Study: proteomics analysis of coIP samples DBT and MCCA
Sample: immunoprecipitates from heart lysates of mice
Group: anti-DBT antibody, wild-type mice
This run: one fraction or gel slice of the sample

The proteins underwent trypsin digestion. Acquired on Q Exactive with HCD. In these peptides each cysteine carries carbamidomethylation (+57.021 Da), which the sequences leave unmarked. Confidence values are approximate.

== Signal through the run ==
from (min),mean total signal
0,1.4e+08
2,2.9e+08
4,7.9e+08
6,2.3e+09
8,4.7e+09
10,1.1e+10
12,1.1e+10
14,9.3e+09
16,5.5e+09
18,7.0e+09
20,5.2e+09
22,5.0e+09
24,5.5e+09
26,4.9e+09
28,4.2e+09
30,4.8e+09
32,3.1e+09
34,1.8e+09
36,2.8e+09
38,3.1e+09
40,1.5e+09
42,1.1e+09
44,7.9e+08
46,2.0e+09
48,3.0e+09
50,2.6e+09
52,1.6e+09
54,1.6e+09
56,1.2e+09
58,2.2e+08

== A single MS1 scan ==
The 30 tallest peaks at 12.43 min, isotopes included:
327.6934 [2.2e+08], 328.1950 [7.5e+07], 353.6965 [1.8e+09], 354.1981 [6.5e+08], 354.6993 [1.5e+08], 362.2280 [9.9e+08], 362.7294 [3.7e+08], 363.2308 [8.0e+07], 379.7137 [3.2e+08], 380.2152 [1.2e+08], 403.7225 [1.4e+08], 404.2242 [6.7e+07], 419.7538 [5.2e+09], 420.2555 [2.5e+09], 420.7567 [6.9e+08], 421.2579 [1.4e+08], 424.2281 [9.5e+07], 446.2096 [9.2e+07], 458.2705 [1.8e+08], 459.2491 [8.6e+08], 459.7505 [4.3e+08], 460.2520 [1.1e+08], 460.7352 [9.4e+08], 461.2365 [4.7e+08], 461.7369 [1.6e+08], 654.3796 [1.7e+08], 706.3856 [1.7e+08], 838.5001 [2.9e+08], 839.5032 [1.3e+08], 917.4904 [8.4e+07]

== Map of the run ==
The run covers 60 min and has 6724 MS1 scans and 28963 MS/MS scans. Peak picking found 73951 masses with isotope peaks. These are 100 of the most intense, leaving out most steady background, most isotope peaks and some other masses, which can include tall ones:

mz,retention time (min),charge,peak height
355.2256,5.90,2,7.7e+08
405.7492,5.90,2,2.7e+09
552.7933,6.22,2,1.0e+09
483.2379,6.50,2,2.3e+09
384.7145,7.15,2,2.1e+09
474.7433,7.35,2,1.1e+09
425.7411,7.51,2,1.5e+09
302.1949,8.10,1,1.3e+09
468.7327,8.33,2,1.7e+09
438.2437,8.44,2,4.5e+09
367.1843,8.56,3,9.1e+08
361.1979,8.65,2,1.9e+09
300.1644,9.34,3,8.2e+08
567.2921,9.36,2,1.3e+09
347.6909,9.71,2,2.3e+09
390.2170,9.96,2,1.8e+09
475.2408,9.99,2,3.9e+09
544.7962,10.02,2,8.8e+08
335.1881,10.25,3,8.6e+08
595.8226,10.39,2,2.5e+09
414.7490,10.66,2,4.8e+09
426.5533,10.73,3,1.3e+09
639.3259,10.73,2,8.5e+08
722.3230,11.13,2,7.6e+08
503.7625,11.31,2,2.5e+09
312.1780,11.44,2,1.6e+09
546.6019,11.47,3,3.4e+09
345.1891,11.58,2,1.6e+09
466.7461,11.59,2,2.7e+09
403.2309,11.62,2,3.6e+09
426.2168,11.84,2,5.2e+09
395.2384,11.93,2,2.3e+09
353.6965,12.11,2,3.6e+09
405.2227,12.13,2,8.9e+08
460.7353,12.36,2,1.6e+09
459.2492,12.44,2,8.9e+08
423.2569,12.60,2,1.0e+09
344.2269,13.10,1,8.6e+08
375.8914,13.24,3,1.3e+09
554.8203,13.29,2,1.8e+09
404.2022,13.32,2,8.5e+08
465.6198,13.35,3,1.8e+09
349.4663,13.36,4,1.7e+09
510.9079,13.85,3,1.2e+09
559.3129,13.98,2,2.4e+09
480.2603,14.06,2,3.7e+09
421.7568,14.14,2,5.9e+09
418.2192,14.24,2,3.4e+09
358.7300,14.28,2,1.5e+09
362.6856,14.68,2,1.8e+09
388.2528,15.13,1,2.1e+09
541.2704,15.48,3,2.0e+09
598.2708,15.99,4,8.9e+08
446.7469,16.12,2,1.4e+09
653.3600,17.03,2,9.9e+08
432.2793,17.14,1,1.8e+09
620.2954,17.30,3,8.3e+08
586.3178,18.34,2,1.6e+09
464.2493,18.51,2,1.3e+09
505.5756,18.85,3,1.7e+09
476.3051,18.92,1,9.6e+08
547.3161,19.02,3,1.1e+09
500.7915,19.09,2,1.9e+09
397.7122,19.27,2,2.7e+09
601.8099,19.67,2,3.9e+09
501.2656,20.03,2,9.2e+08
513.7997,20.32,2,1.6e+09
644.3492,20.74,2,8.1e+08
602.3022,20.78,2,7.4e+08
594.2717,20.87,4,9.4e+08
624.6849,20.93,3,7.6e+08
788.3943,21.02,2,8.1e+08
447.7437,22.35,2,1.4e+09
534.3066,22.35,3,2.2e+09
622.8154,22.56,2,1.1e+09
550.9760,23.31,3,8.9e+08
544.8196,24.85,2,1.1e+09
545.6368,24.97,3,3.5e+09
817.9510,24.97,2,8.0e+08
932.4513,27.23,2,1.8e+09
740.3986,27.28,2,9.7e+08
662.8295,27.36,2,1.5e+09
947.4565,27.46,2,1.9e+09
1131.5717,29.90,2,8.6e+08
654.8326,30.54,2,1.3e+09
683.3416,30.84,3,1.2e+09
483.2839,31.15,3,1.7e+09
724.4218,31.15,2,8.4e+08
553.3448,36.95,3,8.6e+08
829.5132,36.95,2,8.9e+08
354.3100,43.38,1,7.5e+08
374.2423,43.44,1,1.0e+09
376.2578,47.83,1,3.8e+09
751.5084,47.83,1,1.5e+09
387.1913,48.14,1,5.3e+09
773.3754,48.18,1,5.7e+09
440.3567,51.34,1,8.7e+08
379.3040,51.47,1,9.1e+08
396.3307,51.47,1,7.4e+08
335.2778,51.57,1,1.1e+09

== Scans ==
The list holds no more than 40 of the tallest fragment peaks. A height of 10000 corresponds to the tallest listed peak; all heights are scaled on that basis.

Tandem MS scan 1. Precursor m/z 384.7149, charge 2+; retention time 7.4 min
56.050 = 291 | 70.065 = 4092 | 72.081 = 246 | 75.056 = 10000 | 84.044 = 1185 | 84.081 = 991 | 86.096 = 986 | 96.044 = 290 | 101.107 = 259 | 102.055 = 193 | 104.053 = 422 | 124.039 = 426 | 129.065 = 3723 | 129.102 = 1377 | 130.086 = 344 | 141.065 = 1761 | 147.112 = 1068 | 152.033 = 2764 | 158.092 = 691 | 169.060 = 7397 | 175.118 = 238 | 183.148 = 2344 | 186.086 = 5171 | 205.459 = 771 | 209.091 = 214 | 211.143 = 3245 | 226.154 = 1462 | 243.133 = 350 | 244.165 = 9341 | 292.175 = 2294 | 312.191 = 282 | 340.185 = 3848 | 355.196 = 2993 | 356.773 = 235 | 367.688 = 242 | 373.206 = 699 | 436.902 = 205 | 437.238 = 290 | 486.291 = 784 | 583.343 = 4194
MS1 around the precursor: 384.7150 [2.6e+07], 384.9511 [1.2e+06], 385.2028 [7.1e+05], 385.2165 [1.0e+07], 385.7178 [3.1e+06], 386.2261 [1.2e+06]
Likeliest peptide: GQPLEPK 98%
Annotation:
| m/z | ion |
|---|---|
| 244.165 | y2 |
| 169.060 | b2-NH3 |
| 186.086 | b2 |
| 583.343 | y5 |
| 70.065 | Imm-P |
| 340.185 | internal PLE |
| 211.143 | internal PL |
| 355.196 | y3-H2O |
| 183.148 | internal PL-CO |
| 292.175 | y5++ |
| 226.154 | y2-H2O |
| 129.102 | y1-H2O |
| 84.044 | Imm-E-H2O |
| 147.112 | y1 |
| 84.081 | Imm-K-NH3 |
| 86.096 | Imm-L/I |
| 486.291 | y4 |
| 373.206 | y3 |
| 158.092 | a2 |
| 243.133 | internal LE |
| 130.086 | y1-NH3 |
| 437.238 | internal PLEP |
| 101.107 | Imm-K |
| 102.055 | Imm-E |

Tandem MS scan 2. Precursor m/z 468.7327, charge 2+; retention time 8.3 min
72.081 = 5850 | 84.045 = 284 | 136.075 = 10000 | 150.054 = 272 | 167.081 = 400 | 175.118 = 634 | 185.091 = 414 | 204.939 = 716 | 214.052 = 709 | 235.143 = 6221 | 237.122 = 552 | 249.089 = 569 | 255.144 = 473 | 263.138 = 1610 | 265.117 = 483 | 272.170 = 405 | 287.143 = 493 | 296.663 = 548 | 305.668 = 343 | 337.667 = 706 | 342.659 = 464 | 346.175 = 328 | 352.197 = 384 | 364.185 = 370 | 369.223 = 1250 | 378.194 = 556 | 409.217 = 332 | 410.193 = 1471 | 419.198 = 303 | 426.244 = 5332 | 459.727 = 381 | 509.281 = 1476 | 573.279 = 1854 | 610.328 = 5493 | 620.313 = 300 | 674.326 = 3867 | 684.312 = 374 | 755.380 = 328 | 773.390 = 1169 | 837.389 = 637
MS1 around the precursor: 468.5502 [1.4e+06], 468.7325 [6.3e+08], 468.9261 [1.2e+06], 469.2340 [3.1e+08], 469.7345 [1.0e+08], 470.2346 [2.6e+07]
Likeliest peptide: VYTM(ox)GPPR 99%
Annotation:
| m/z | ion |
|---|---|
| 136.075 | Imm-Y |
| 235.143 | a2 |
| 72.081 | Imm-V |
| 610.328 | y6-CH4SO |
| 426.244 | y4 |
| 674.326 | y6 |
| 573.279 | y5 |
| 263.138 | b2 |
| 509.281 | y5-CH4SO |
| 410.193 | y7-H2O++ |
| 369.223 | y3 |
| 773.390 | y7-CH4SO |
| 337.667 | y6++ |
| 837.389 | y7 |
| 175.118 | y1 |
| 249.089 | internal TM(ox) |
| 237.122 | internal YT-CO |
| 287.143 | y5++ |
| 265.117 | internal YT |
| 255.144 | y2-NH3 |
| 272.170 | y2 |
| 352.197 | y3-NH3 |
| 459.727 | precursor-H2O++ |
| 364.185 | b3 |
| 305.668 | y6-CH4SO++ |
| 409.217 | y4-NH3 |
| 346.175 | b3-H2O |
| 419.198 | y7++ |

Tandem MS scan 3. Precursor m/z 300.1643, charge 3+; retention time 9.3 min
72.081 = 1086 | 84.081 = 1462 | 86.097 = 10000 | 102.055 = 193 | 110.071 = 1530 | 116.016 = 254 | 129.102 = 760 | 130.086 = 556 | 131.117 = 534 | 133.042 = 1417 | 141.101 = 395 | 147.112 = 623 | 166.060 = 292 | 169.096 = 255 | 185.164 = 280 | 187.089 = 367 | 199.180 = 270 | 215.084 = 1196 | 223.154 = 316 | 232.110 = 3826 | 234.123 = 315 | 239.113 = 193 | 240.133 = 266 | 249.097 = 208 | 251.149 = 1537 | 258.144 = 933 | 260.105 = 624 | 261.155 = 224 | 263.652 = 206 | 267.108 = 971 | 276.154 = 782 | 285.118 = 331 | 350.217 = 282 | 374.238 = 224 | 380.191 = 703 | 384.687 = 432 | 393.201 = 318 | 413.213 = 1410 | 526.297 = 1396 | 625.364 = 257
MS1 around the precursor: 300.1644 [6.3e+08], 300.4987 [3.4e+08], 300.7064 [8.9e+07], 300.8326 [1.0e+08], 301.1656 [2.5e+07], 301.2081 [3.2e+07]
Likeliest peptide: LCVLHEK 75%; else VCLLHEK 25%
Different peptides fit this precursor.
From: Albumin (ALB, P02769, Bos taurus), a common contaminant, if the peptide is right
Annotation under the best match:
| m/z | ion |
|---|---|
| 86.097 | Imm-L/I |
| 232.110 | internal CV-CO |
| 251.149 | internal LH |
| 110.071 | Imm-H |
| 84.081 | Imm-K-NH3 |
| 133.042 | Imm-C(cam) |
| 413.213 | y3 |
| 526.297 | y4 |
| 72.081 | Imm-V |
| 267.108 | internal HE |
| 258.144 | y2-H2O |
| 276.154 | y2 |
| 129.102 | y1-H2O |
| 380.191 | internal LHE |
| 260.105 | internal CV |
| 147.112 | y1 |
| 130.086 | y1-NH3 |
| 384.687 | y6-NH3++ |
| 393.201 | y6++ |
| 223.154 | internal LH-CO |
| 350.217 | internal VLH |
| 625.364 | y5 |
| 249.097 | internal HE-H2O |
| 263.652 | y4++ |
| 102.055 | Imm-E |
| 239.113 | internal HE-CO |

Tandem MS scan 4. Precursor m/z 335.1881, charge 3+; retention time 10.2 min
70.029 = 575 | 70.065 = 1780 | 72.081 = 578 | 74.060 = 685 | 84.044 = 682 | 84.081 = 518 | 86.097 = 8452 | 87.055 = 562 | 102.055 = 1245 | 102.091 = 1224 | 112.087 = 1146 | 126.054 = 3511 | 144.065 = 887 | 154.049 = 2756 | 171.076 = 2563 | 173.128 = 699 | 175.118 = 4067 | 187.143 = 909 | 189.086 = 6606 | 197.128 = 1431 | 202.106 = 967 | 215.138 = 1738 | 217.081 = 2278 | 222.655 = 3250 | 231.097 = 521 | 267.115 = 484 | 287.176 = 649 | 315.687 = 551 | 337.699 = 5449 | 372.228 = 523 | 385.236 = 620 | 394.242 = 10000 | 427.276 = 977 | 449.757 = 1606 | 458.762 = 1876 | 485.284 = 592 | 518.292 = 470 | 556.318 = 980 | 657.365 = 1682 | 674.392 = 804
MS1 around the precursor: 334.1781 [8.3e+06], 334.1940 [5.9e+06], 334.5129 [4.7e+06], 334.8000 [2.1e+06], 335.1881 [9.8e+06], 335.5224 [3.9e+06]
Likeliest peptide: SEITELRR 99%
From: Keratin, type I cytoskeletal 10 (KRT10, P13645, Homo sapiens) (or a close relative), a common contaminant
Annotation:
| m/z | ion |
|---|---|
| 394.242 | y6++ |
| 86.097 | Imm-L/I |
| 189.086 | a2 |
| 337.699 | y5++ |
| 175.118 | y1 |
| 222.655 | y3++ |
| 217.081 | b2 |
| 458.762 | y7++ |
| 215.138 | internal IT |
| 657.365 | y5-NH3 |
| 449.757 | y7-H2O++ |
| 197.128 | internal IT-H2O |
| 102.055 | Imm-E |
| 112.087 | Imm-R-NH3 |
| 556.318 | y4-NH3 |
| 427.276 | y3-NH3 |
| 187.143 | internal IT-CO |
| 674.392 | y5 |
| 74.060 | Imm-T |
| 84.044 | Imm-E-H2O |
| 287.176 | y4++ |
| 385.236 | y6-H2O++ |
| 231.097 | internal TE |

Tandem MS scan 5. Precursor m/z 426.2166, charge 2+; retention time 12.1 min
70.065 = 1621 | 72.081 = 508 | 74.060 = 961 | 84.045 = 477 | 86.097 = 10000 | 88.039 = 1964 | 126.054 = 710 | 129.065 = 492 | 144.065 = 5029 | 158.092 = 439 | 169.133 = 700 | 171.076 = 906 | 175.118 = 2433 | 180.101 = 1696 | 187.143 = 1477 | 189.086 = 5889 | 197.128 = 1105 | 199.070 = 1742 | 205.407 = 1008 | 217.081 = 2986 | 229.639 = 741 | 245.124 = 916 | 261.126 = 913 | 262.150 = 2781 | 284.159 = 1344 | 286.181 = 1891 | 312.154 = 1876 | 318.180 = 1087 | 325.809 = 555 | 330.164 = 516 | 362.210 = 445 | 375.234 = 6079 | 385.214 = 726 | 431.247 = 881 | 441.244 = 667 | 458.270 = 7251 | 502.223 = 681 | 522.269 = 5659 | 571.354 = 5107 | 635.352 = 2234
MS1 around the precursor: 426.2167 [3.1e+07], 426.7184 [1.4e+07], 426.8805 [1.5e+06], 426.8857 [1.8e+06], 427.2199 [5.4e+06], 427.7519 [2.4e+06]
Likeliest peptide: DTLM(ox)ISR 99%
Annotation:
| m/z | ion |
|---|---|
| 86.097 | Imm-L/I |
| 458.270 | y4-CH4SO |
| 375.234 | y3 |
| 189.086 | a2 |
| 522.269 | y4 |
| 571.354 | y5-CH4SO |
| 217.081 | b2 |
| 262.150 | y2 |
| 175.118 | y1 |
| 635.352 | y5 |
| 88.039 | a1 |
| 286.181 | y5-CH4SO++ |
| 312.154 | b3-H2O |
| 199.070 | b2-H2O |
| 318.180 | y5++ |
| 74.060 | Imm-T |
| 245.124 | y2-NH3 |
| 261.126 | internal LM(ox) |
| 330.164 | b3 |
| 158.092 | y1-NH3 |

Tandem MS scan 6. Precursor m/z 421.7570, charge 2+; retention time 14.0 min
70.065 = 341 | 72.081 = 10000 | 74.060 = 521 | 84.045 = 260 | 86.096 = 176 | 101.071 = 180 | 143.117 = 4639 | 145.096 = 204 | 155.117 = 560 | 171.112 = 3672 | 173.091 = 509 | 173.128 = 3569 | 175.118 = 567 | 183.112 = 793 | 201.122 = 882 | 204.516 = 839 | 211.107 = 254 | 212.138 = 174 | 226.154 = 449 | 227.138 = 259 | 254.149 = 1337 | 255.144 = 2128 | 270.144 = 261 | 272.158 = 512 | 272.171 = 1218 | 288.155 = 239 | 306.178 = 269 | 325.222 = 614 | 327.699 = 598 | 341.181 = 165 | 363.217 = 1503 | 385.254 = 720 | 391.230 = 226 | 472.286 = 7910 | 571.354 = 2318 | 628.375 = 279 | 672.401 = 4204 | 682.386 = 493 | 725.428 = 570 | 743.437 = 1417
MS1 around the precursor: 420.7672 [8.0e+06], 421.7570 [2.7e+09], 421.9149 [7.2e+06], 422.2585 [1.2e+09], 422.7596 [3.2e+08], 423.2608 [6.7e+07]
Likeliest peptide: VATVSLPR 99%
From: Trypsin (P00761, Sus scrofa), a common contaminant
Annotation:
| m/z | ion |
|---|---|
| 72.081 | Imm-V |
| 472.286 | y4 |
| 143.117 | a2 |
| 672.401 | y6 |
| 171.112 | b2 |
| 173.128 | internal TV-CO |
| 255.144 | y2-NH3 |
| 363.217 | y7-H2O++ |
| 743.437 | y7 |
| 254.149 | b3-H2O |
| 272.171 | y2 |
| 201.122 | internal TV |
| 183.112 | internal TV-H2O |
| 385.254 | y3 |
| 327.699 | y6-H2O++ |
| 725.428 | y7-H2O |
| 175.118 | y1 |
| 74.060 | Imm-T |
| 272.158 | b3 |
| 173.091 | internal AT |
| 70.065 | Imm-P |
| 270.144 | internal TVS-H2O |
| 288.155 | internal TVS |
| 145.096 | internal AT-CO |
| 86.096 | Imm-L/I |

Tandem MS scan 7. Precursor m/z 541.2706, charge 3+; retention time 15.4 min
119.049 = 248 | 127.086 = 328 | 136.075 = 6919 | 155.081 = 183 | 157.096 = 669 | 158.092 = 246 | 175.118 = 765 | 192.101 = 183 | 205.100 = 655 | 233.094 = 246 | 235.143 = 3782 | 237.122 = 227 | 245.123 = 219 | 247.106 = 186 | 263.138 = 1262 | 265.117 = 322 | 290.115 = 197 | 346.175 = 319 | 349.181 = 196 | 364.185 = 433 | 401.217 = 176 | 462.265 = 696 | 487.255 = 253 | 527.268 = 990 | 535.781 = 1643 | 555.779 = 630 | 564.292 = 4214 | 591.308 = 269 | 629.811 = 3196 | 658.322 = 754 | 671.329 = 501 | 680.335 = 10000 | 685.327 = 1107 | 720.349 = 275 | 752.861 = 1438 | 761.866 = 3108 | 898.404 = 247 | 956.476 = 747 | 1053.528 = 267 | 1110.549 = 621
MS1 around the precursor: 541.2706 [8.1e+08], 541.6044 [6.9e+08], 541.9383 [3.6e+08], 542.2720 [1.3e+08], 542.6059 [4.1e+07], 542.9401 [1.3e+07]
Relative to scan 2, this peptide measures about 685.34 Da heavier. Recurring here: that scan's b2, b3 and y1. Shifted by that mass, divided by the ion's charge: scan 2's y5++ to 629.811 (y11++ here), y6++ to 680.335 (y12++ here), y7++ to 761.866 (y13++ here).
Likeliest peptide: VYTMGPPREELSSR 99%
Annotation:
| m/z | ion |
|---|---|
| 680.335 | y12++ |
| 136.075 | Imm-Y |
| 564.292 | y10++ |
| 235.143 | a2 |
| 629.811 | y11++ |
| 761.866 | y13++ |
| 535.781 | y9++ |
| 752.861 | y13-H2O++ |
| 263.138 | b2 |
| 527.268 | y9-NH3++ |
| 175.118 | y1 |
| 956.476 | y8-NH3 |
| 462.265 | y4 |
| 205.100 | internal TM-CO |
| 555.779 | y10-NH3++ |
| 1110.549 | y10-NH3 |
| 671.329 | y12-H2O++ |
| 364.185 | b3 |
| 127.086 | internal GP-CO |
| 265.117 | internal YT |
| 346.175 | b3-H2O |
| 720.349 | y6 |
| 591.308 | y5 |
| 1053.528 | y9-NH3 |
| 487.255 | y8++ |
| 233.094 | internal TM |
| 158.092 | y1-NH3 |
| 237.122 | internal YT-CO |
| 245.123 | y2-NH3 |
| 290.115 | internal TMG |
| 349.181 | y3 |
| 247.106 | internal YT-H2O |
| 155.081 | internal GP |

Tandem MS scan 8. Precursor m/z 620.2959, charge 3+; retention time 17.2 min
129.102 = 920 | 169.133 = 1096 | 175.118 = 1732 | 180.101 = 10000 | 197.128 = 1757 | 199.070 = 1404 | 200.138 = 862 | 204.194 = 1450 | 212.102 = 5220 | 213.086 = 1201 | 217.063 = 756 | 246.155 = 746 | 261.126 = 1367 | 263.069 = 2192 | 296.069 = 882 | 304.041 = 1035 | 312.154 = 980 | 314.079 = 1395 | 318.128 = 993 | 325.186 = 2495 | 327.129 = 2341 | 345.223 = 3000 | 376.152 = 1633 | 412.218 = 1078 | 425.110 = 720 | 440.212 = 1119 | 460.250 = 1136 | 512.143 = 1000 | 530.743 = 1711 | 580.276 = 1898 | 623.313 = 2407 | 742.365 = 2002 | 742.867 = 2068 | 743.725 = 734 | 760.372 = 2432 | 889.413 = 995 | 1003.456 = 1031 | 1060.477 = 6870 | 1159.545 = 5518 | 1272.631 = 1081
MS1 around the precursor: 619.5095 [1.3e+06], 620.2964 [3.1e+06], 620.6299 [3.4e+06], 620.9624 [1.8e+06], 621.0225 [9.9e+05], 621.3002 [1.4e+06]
Likeliest peptide: IM(ox)DPNIVGNEHYDVAR 99%
From: ATP synthase F(1) complex catalytic subunit beta, mitochondrial (Atp5f1b, P56480)
Annotation:
| m/z | ion |
|---|---|
| 1060.477 | y9 |
| 1159.545 | y10 |
| 212.102 | internal PN |
| 345.223 | y3 |
| 325.186 | internal PNI |
| 760.372 | y6 |
| 623.313 | y5 |
| 327.129 | internal DPN |
| 263.069 | internal M(ox)D |
| 742.867 | y13++ iso1 |
| 742.365 | y13++ |
| 580.276 | y10++ |
| 197.128 | b2-CH4SO |
| 175.118 | y1 |
| 530.743 | y9++ |
| 376.152 | b3 |
| 261.126 | b2 |
| 213.086 | internal DP |
| 460.250 | y4 |
| 440.212 | internal DPNI |
| 1272.631 | y11 |
| 1003.456 | y8 |
| 889.413 | y7 |
| 312.154 | b3-CH4SO |
| 246.155 | y2 |

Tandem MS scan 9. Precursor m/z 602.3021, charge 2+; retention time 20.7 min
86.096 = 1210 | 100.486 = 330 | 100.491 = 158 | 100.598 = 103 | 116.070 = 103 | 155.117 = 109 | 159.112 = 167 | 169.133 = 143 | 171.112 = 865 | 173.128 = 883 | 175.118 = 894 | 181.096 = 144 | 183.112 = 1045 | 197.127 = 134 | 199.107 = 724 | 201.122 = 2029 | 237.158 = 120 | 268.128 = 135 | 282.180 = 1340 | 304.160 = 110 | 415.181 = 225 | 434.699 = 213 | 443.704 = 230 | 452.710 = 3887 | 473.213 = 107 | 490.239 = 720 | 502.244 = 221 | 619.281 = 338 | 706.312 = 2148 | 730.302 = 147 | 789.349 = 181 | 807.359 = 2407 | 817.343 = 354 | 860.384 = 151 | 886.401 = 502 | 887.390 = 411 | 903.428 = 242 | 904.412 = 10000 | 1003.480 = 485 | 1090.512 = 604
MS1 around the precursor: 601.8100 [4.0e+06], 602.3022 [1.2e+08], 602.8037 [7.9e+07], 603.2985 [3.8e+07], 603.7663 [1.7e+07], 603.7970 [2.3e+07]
Likeliest peptide: LSVPTSEWQ(deam)R 99%
Annotation:
| m/z | ion |
|---|---|
| 904.412 | y7 |
| 452.710 | y7++ |
| 807.359 | y6 |
| 706.312 | y5 |
| 201.122 | b2 |
| 282.180 | b3-H2O |
| 86.096 | Imm-L/I |
| 183.112 | b2-H2O |
| 175.118 | y1 |
| 173.128 | a2 |
| 171.112 | internal PT-CO |
| 199.107 | internal PT |
| 490.239 | y3 |
| 1090.512 | y9 |
| 886.401 | y7-H2O |
| 1003.480 | y8 |
| 887.390 | y7-NH3 |
| 619.281 | y4 |
| 443.704 | y7-H2O++ |
| 415.181 | internal PTSE |
| 502.244 | y8++ |
| 789.349 | y6-H2O |
| 730.302 | internal PTSEWQ(deam) |
| 181.096 | internal PT-H2O |
| 169.133 | internal VP-CO |
| 197.127 | internal VP |
| 304.160 | y2 |
| 473.213 | y3-NH3 |

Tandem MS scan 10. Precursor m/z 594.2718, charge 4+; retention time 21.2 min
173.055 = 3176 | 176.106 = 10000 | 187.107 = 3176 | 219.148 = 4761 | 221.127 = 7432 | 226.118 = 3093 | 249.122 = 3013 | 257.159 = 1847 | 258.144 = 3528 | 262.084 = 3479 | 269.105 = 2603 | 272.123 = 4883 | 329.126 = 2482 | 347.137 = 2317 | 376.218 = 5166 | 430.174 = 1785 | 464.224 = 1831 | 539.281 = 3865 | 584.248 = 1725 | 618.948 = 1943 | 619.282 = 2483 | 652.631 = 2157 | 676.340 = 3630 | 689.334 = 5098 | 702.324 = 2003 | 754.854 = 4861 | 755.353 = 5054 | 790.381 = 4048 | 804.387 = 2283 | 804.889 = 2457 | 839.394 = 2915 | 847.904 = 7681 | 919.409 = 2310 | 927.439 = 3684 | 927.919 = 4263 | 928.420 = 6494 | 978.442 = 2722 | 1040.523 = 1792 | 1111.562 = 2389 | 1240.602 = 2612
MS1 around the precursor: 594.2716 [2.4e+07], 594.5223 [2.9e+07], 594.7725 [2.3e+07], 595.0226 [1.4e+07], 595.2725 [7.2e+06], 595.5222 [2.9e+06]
Likeliest peptide: GDVFTCSVMHEALHNHYTQK 99%
Annotation:
| m/z | ion |
|---|---|
| 847.904 | y14++ |
| 221.127 | internal FT-CO |
| 928.420 | y15++ iso1 |
| 376.218 | y3 |
| 689.334 | y11++ |
| 755.353 | y12++ iso1 |
| 272.123 | b3 |
| 754.854 | y12++ |
| 927.919 | y15++ |
| 790.381 | y6 |
| 539.281 | y4 |
| 927.439 | y7 |
| 676.340 | y5 |
| 258.144 | y2-NH3 |
| 262.084 | internal TC |
| 173.055 | b2 |
| 187.107 | internal SV |
| 226.118 | y5+++ |
| 249.122 | internal FT |
| 839.394 | y14-NH3++ |
| 978.442 | y16++ |
| 1240.602 | y10 |
| 269.105 | internal MH |
| 619.282 | y15+++ iso1 |
| 329.126 | internal CSV-H2O |
| 804.889 | y13++ iso1 |
| 1111.562 | y9 |
| 347.137 | internal CSV |
| 919.409 | y15-NH3++ |
| 804.387 | y13++ |
| 652.631 | y16+++ |
| 618.948 | y15+++ |
| 257.159 | y2-H2O |
| 464.224 | y7++ |
| 1040.523 | y8 |

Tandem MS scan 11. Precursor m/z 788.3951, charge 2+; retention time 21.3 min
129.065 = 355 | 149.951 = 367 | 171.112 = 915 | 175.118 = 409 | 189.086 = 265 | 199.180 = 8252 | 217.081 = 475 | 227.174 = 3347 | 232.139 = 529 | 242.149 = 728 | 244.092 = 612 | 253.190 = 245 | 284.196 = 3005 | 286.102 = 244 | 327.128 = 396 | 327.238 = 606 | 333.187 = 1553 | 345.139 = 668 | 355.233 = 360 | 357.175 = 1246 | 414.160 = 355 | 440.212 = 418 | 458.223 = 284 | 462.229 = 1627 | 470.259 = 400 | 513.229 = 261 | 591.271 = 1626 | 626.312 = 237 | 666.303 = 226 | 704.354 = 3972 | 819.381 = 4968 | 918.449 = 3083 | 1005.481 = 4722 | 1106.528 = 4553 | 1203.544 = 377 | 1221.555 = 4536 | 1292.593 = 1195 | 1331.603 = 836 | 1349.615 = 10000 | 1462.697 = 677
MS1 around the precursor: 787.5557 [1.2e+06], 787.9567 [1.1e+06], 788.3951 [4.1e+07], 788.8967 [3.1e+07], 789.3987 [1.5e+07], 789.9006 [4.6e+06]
Likeliest peptide: ILGADTSVDLEETGR 99%
From: ATP synthase F(1) complex subunit alpha, mitochondrial (Atp5f1a, Q03265)
Annotation:
| m/z | ion |
|---|---|
| 1349.615 | y13 |
| 199.180 | a2 |
| 819.381 | y7 |
| 1005.481 | y9 |
| 1106.528 | y10 |
| 1221.555 | y11 |
| 704.354 | y6 |
| 227.174 | b2 |
| 918.449 | y8 |
| 284.196 | b3 |
| 462.229 | y4 |
| 591.271 | y5 |
| 333.187 | y3 |
| 357.175 | internal LGAD |
| 1292.593 | y12 |
| 171.112 | internal LG |
| 1331.603 | y13-H2O |
| 242.149 | internal LGA |
| 1462.697 | y14 |
| 345.139 | internal GADT |
| 244.092 | internal GAD |
| 327.238 | a4 |
| 232.139 | y2 |
| 217.081 | internal DT |
| 175.118 | y1 |
| 470.259 | b5 |
| 1203.544 | y11-H2O |
| 355.233 | b4 |
| 129.065 | internal GA |
| 189.086 | internal TS |
| 666.303 | y13-H2O++ |

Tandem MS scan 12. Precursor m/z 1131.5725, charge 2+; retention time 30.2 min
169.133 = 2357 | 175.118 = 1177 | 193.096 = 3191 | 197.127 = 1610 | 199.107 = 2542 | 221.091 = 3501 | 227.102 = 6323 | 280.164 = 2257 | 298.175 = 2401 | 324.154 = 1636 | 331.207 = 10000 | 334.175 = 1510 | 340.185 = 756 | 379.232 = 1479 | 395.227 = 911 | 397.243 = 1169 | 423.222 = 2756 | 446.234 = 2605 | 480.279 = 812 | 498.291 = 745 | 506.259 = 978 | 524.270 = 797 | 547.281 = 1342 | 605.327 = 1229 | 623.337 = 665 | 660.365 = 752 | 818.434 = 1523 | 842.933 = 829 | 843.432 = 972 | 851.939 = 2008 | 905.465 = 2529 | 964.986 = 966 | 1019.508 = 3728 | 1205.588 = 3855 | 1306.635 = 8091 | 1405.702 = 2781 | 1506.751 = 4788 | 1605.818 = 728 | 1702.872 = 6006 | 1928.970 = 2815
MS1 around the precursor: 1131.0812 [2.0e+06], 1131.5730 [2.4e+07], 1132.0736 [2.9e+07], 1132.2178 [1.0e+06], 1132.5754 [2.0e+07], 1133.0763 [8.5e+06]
Likeliest peptide: GYLPEPVTVTWNSGTLTN(deam)GVR 99%
Annotation:
| m/z | ion |
|---|---|
| 331.207 | y3 |
| 1306.635 | y12 |
| 227.102 | internal PE |
| 1702.872 | y16 |
| 1506.751 | y14 |
| 1205.588 | y11 |
| 1019.508 | y10 |
| 221.091 | b2 |
| 193.096 | a2 |
| 1928.970 | y18 |
| 1405.702 | y13 |
| 423.222 | internal PEPV |
| 446.234 | y4 |
| 199.107 | internal PE-CO |
| 905.465 | y9 |
| 298.175 | internal PVT |
| 169.133 | internal PV-CO |
| 280.164 | internal PVT-H2O |
| 851.939 | y16++ |
| 324.154 | internal PEP |
| 197.127 | internal PV |
| 818.434 | y8 |
| 334.175 | b3 |
| 547.281 | y5 |
| 175.118 | y1 |
| 397.243 | internal PVTV |
| 843.432 | y16-NH3++ |
| 964.986 | y18++ |
| 842.933 | y16-H2O++ |
| 524.270 | internal PEPVT |
| 340.185 | internal LPE |
| 660.365 | y6 |
| 498.291 | internal PVTVT |
| 1605.818 | y15 |
| 623.337 | internal PEPVTV |

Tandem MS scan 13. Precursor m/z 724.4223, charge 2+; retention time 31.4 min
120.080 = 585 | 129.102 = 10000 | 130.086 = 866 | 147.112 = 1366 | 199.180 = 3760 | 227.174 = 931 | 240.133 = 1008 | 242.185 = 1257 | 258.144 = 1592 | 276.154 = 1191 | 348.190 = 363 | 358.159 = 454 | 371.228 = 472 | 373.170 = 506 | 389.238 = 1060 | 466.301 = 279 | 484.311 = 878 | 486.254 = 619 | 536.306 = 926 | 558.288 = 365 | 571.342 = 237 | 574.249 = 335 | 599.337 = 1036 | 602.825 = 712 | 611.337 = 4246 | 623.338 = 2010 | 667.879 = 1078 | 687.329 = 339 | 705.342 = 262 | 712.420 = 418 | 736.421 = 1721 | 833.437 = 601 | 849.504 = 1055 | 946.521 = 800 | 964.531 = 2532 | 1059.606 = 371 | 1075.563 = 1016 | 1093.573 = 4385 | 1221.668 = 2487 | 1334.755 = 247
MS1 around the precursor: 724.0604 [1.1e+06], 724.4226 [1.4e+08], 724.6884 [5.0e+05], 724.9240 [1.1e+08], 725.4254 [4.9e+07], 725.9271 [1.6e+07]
Likeliest peptide: ILKEDILSFLEK 99%
From: Lipoamide acyltransferase component of branched-chain alpha-keto acid dehydrogenase complex, mitochondrial (Dbt, P53395)
Annotation:
| m/z | ion |
|---|---|
| 129.102 | y1-H2O |
| 1093.573 | y9 |
| 611.337 | y10++ |
| 199.180 | a2 |
| 964.531 | y8 |
| 1221.668 | y10 |
| 623.338 | y5 |
| 736.421 | y6 |
| 258.144 | y2-H2O |
| 147.112 | y1 |
| 242.185 | internal LK |
| 276.154 | y2 |
| 667.879 | y11++ |
| 389.238 | y3 |
| 849.504 | y7 |
| 599.337 | b5 |
| 1075.563 | y9-H2O |
| 227.174 | b2 |
| 536.306 | y4 |
| 484.311 | b4 |
| 130.086 | y1-NH3 |
| 946.521 | y8-H2O |
| 602.825 | y10-NH3++ |
| 486.254 | internal LKED |
| 120.080 | Imm-F |
| 373.170 | internal KED |
| 371.228 | y3-H2O |
| 358.159 | internal EDI |
| 712.420 | b6 |
| 1059.606 | b9 |
| 348.190 | internal LSF |
| 466.301 | b4-H2O |
| 1334.755 | y11 |
| 571.342 | a5 |

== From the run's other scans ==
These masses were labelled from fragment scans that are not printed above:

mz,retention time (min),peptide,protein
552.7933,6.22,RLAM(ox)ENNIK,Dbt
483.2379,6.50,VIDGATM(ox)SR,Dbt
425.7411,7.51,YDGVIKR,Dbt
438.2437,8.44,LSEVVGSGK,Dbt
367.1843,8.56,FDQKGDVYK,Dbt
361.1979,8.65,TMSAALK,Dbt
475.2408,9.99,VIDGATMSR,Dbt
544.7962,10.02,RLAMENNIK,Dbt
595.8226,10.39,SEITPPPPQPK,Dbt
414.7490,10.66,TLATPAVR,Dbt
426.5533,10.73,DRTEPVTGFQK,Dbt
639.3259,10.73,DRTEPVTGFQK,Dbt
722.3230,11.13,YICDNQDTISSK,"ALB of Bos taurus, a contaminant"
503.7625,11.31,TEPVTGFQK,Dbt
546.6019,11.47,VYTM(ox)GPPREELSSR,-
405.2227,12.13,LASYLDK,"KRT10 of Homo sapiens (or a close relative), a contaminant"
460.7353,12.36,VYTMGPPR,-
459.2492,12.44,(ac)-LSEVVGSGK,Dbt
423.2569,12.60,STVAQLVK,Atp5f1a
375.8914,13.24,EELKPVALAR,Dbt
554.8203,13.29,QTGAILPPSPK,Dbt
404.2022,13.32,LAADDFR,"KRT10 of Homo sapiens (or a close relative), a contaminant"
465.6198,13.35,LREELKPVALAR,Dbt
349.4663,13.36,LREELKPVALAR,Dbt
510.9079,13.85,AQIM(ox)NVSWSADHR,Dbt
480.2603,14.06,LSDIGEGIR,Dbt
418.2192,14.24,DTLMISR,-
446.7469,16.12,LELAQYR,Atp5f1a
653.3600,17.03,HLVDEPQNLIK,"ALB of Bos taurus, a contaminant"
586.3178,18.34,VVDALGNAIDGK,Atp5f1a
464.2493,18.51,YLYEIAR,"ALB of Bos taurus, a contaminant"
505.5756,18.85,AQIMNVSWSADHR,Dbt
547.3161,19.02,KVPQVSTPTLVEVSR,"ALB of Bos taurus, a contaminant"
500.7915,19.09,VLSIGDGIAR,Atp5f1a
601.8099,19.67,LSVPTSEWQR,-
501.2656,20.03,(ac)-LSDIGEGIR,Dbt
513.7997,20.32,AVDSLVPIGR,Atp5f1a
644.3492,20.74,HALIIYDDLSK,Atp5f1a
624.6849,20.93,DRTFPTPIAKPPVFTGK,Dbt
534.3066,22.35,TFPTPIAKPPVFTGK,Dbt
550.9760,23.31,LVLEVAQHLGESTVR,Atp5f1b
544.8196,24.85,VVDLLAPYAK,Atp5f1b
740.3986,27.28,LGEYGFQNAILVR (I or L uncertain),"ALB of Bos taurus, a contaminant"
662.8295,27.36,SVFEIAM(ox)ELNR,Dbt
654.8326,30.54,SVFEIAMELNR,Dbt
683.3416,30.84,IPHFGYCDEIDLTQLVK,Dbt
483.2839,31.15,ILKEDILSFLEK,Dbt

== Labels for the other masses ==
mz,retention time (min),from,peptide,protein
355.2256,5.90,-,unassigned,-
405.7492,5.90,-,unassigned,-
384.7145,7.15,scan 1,GQPLEPK,-
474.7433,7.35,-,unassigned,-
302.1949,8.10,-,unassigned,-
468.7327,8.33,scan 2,VYTM(ox)GPPR,-
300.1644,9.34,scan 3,LCVLHEK (uncertain),"ALB of Bos taurus, a contaminant, if the peptide is right"
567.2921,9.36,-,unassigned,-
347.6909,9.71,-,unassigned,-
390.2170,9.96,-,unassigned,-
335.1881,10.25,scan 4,SEITELRR,"KRT10 of Homo sapiens (or a close relative), a contaminant"
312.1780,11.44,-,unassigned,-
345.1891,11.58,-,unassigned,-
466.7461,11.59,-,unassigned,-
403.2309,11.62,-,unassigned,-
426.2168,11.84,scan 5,DTLM(ox)ISR,-
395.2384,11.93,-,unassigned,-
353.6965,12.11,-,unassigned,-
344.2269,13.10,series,"likely an ethoxylated polymer, one of a series 44.026 Da apart in neutral mass",-
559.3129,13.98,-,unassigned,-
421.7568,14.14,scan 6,VATVSLPR,"Trypsin (P00761) of Sus scrofa, a contaminant"
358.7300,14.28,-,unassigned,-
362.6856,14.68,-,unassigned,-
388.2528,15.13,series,"likely an ethoxylated polymer, one of a series 44.026 Da apart in neutral mass",-
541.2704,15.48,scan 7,VYTMGPPREELSSR,-
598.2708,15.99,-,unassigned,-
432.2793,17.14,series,"likely an ethoxylated polymer, one of a series 44.026 Da apart in neutral mass",-
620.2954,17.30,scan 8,IM(ox)DPNIVGNEHYDVAR,Atp5f1b
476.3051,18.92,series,"likely an ethoxylated polymer, one of a series 44.026 Da apart in neutral mass",-
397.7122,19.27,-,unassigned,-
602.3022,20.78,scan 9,LSVPTSEWQ(deam)R,-
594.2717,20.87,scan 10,GDVFTCSVMHEALHNHYTQK,-
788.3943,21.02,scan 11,ILGADTSVDLEETGR,Atp5f1a
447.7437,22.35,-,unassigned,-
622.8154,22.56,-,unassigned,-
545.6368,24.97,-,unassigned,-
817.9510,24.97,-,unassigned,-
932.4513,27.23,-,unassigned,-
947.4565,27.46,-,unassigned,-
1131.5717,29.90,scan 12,GYLPEPVTVTWNSGTLTN(deam)GVR,-
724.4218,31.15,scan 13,ILKEDILSFLEK,Dbt
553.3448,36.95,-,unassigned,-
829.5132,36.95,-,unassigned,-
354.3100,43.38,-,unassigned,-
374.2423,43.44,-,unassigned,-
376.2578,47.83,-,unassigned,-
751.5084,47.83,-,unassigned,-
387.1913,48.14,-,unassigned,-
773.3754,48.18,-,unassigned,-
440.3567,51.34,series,"likely an ethoxylated polymer, one of a series 44.026 Da apart in neutral mass",-
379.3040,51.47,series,"likely an ethoxylated polymer, one of a series 44.026 Da apart in neutral mass",-
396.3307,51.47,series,"likely an ethoxylated polymer, one of a series 44.026 Da apart in neutral mass",-
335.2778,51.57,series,"likely an ethoxylated polymer, one of a series 44.026 Da apart in neutral mass",-

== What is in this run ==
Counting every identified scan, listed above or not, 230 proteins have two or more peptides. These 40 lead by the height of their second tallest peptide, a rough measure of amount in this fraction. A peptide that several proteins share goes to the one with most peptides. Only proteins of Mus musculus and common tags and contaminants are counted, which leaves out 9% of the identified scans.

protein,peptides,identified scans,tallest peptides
"Lipoamide acyltransferase component of branched-chain alpha-keto acid dehydrogenase complex, mitochondrial (Dbt, P53395)",97,713,4.8e+09 4.5e+09 3.9e+09
"ATP synthase F(1) complex subunit alpha, mitochondrial (Atp5f1a, Q03265)",75,327,1.9e+09 1.6e+09 1.6e+09
"Albumin (ALB, P02769, Bos taurus), a common contaminant",94,411,1.6e+09 1.3e+09 1.2e+09
"ATP synthase F(1) complex catalytic subunit beta, mitochondrial (Atp5f1b, P56480)",60,324,1.3e+09 1.3e+09 1.1e+09
"Keratin, type I cytoskeletal 10 (KRT10, P13645, Homo sapiens), a common contaminant",48,170,8.9e+08 8.6e+08 8.5e+08
"Keratin, type II cytoskeletal 1 (KRT1, P04264, Homo sapiens), a common contaminant",60,200,1.0e+09 6.7e+08 6.6e+08
"Keratin, type II cytoskeletal 2 epidermal (KRT2, P35908, Homo sapiens), a common contaminant",40,93,3.5e+08 3.3e+08 3.0e+08
"Trifunctional enzyme subunit beta, mitochondrial (Hadhb, Q99JY0)",30,69,2.0e+08 1.8e+08 1.6e+08
"Cyclin-dependent kinase 17 (Cdk17, Q8K0D0)",3,6,1.6e+08 1.6e+08 1.4e+08
"Sarcalumenin (Srl, Q7TQ48)",30,67,1.7e+08 1.3e+08 9.7e+07
"TFG protein (Tfg, Q9Z1A1)",11,22,2.3e+08 1.3e+08 6.1e+07
"Keratin, type I cytoskeletal 9 (KRT9, P35527, Homo sapiens), a common contaminant",29,63,1.4e+08 1.2e+08 1.0e+08
"Immunoglobulin heavy constant gamma 2A (Ighg2a, P01865) (or a close relative)",12,33,2.1e+08 1.2e+08 5.3e+07
"Very long-chain specific acyl-CoA dehydrogenase, mitochondrial (Acadvl, P50544)",39,76,1.1e+08 1.1e+08 8.8e+07
"Trypsin (P00761, Sus scrofa), a common contaminant",8,40,5.9e+09 1.1e+08 2.9e+07
"Elongation factor 1-alpha 2 (Eef1a2, P62631)",18,33,1.5e+08 1.1e+08 1.1e+08
"Heterogeneous nuclear ribonucleoprotein L (Hnrnpl, Q8R081)",22,55,1.2e+08 1.0e+08 8.3e+07
"ADP/ATP translocase 1 (Slc25a4, P48962)",21,39,2.3e+08 1.0e+08 9.5e+07
"Tubulin beta-4B chain (Tubb4b, P68372)",22,51,8.9e+07 7.2e+07 4.6e+07
"Heterogeneous nuclear ribonucleoprotein K (Hnrnpk, P61979)",23,54,1.2e+08 6.9e+07 6.0e+07
"MAb 31C6 heavy chain (HC, A0A0B6VMB2)",13,26,1.2e+08 6.6e+07 3.4e+07
"Heterogeneous nuclear ribonucleoprotein H (Hnrnph1, O35737)",19,35,8.2e+07 6.5e+07 4.4e+07
"RNA-binding protein FUS (Fus, P56959)",9,19,7.3e+07 5.6e+07 3.0e+07
"Albumin (Alb, P07724)",29,45,7.9e+07 5.3e+07 3.4e+07
"Desmin (Des, P31001)",24,31,5.3e+07 5.3e+07 4.2e+07
"Isocitrate dehydrogenase [NADP], mitochondrial (Idh2, P54071)",22,33,6.3e+07 5.1e+07 3.4e+07
"Tubulin alpha-1A chain (Tuba1a, P68369) (or a close relative)",20,37,7.5e+07 5.0e+07 4.4e+07
"Heterogeneous nuclear ribonucleoprotein Q (Syncrip, Q7TMK9)",17,23,4.6e+07 4.5e+07 3.8e+07
"Dihydrolipoyl dehydrogenase, mitochondrial (Dld, O08749)",15,34,4.7e+07 4.1e+07 4.0e+07
"Ribonuclease inhibitor (Rnh1, Q91VI7)",5,8,1.4e+08 4.0e+07 3.5e+07
"Keratin, type II cytoskeletal 5 (KRT5, P13647, Homo sapiens), a common contaminant",28,37,5.0e+07 3.9e+07 3.2e+07
"Succinate dehydrogenase [ubiquinone] flavoprotein subunit, mitochondrial (Sdha, Q8K2B3)",22,31,3.8e+07 3.7e+07 3.4e+07
"Fumarate hydratase, mitochondrial (Fh, P97807)",19,23,6.4e+07 3.7e+07 2.8e+07
"Ighg protein (Ighg, Q91Z05)",11,17,5.3e+07 3.6e+07 3.6e+07
"EH domain-containing protein 2 (Ehd2, Q8BH64)",25,33,3.4e+07 3.4e+07 2.9e+07
"60 kDa heat shock protein, mitochondrial (Hspd1, P63038)",27,33,6.7e+07 3.2e+07 2.8e+07
"Hydroxysteroid dehydrogenase-like protein 2 (Hsdl2, Q2TPA8)",17,24,4.4e+07 3.1e+07 8.5e+06
"Dihydrolipoyllysine-residue succinyltransferase component of 2-oxoglutarate dehydrogenase complex, mitochondrial (Dlst, Q9D2G2)",8,10,5.2e+07 2.6e+07 1.7e+07
"Actin, alpha cardiac muscle 1 (Actc1, P68033) (or a close relative)",11,20,2.5e+07 2.4e+07 1.9e+07
"Alpha-enolase (Eno1, P17182)",14,18,2.9e+08 2.4e+07 9.2e+06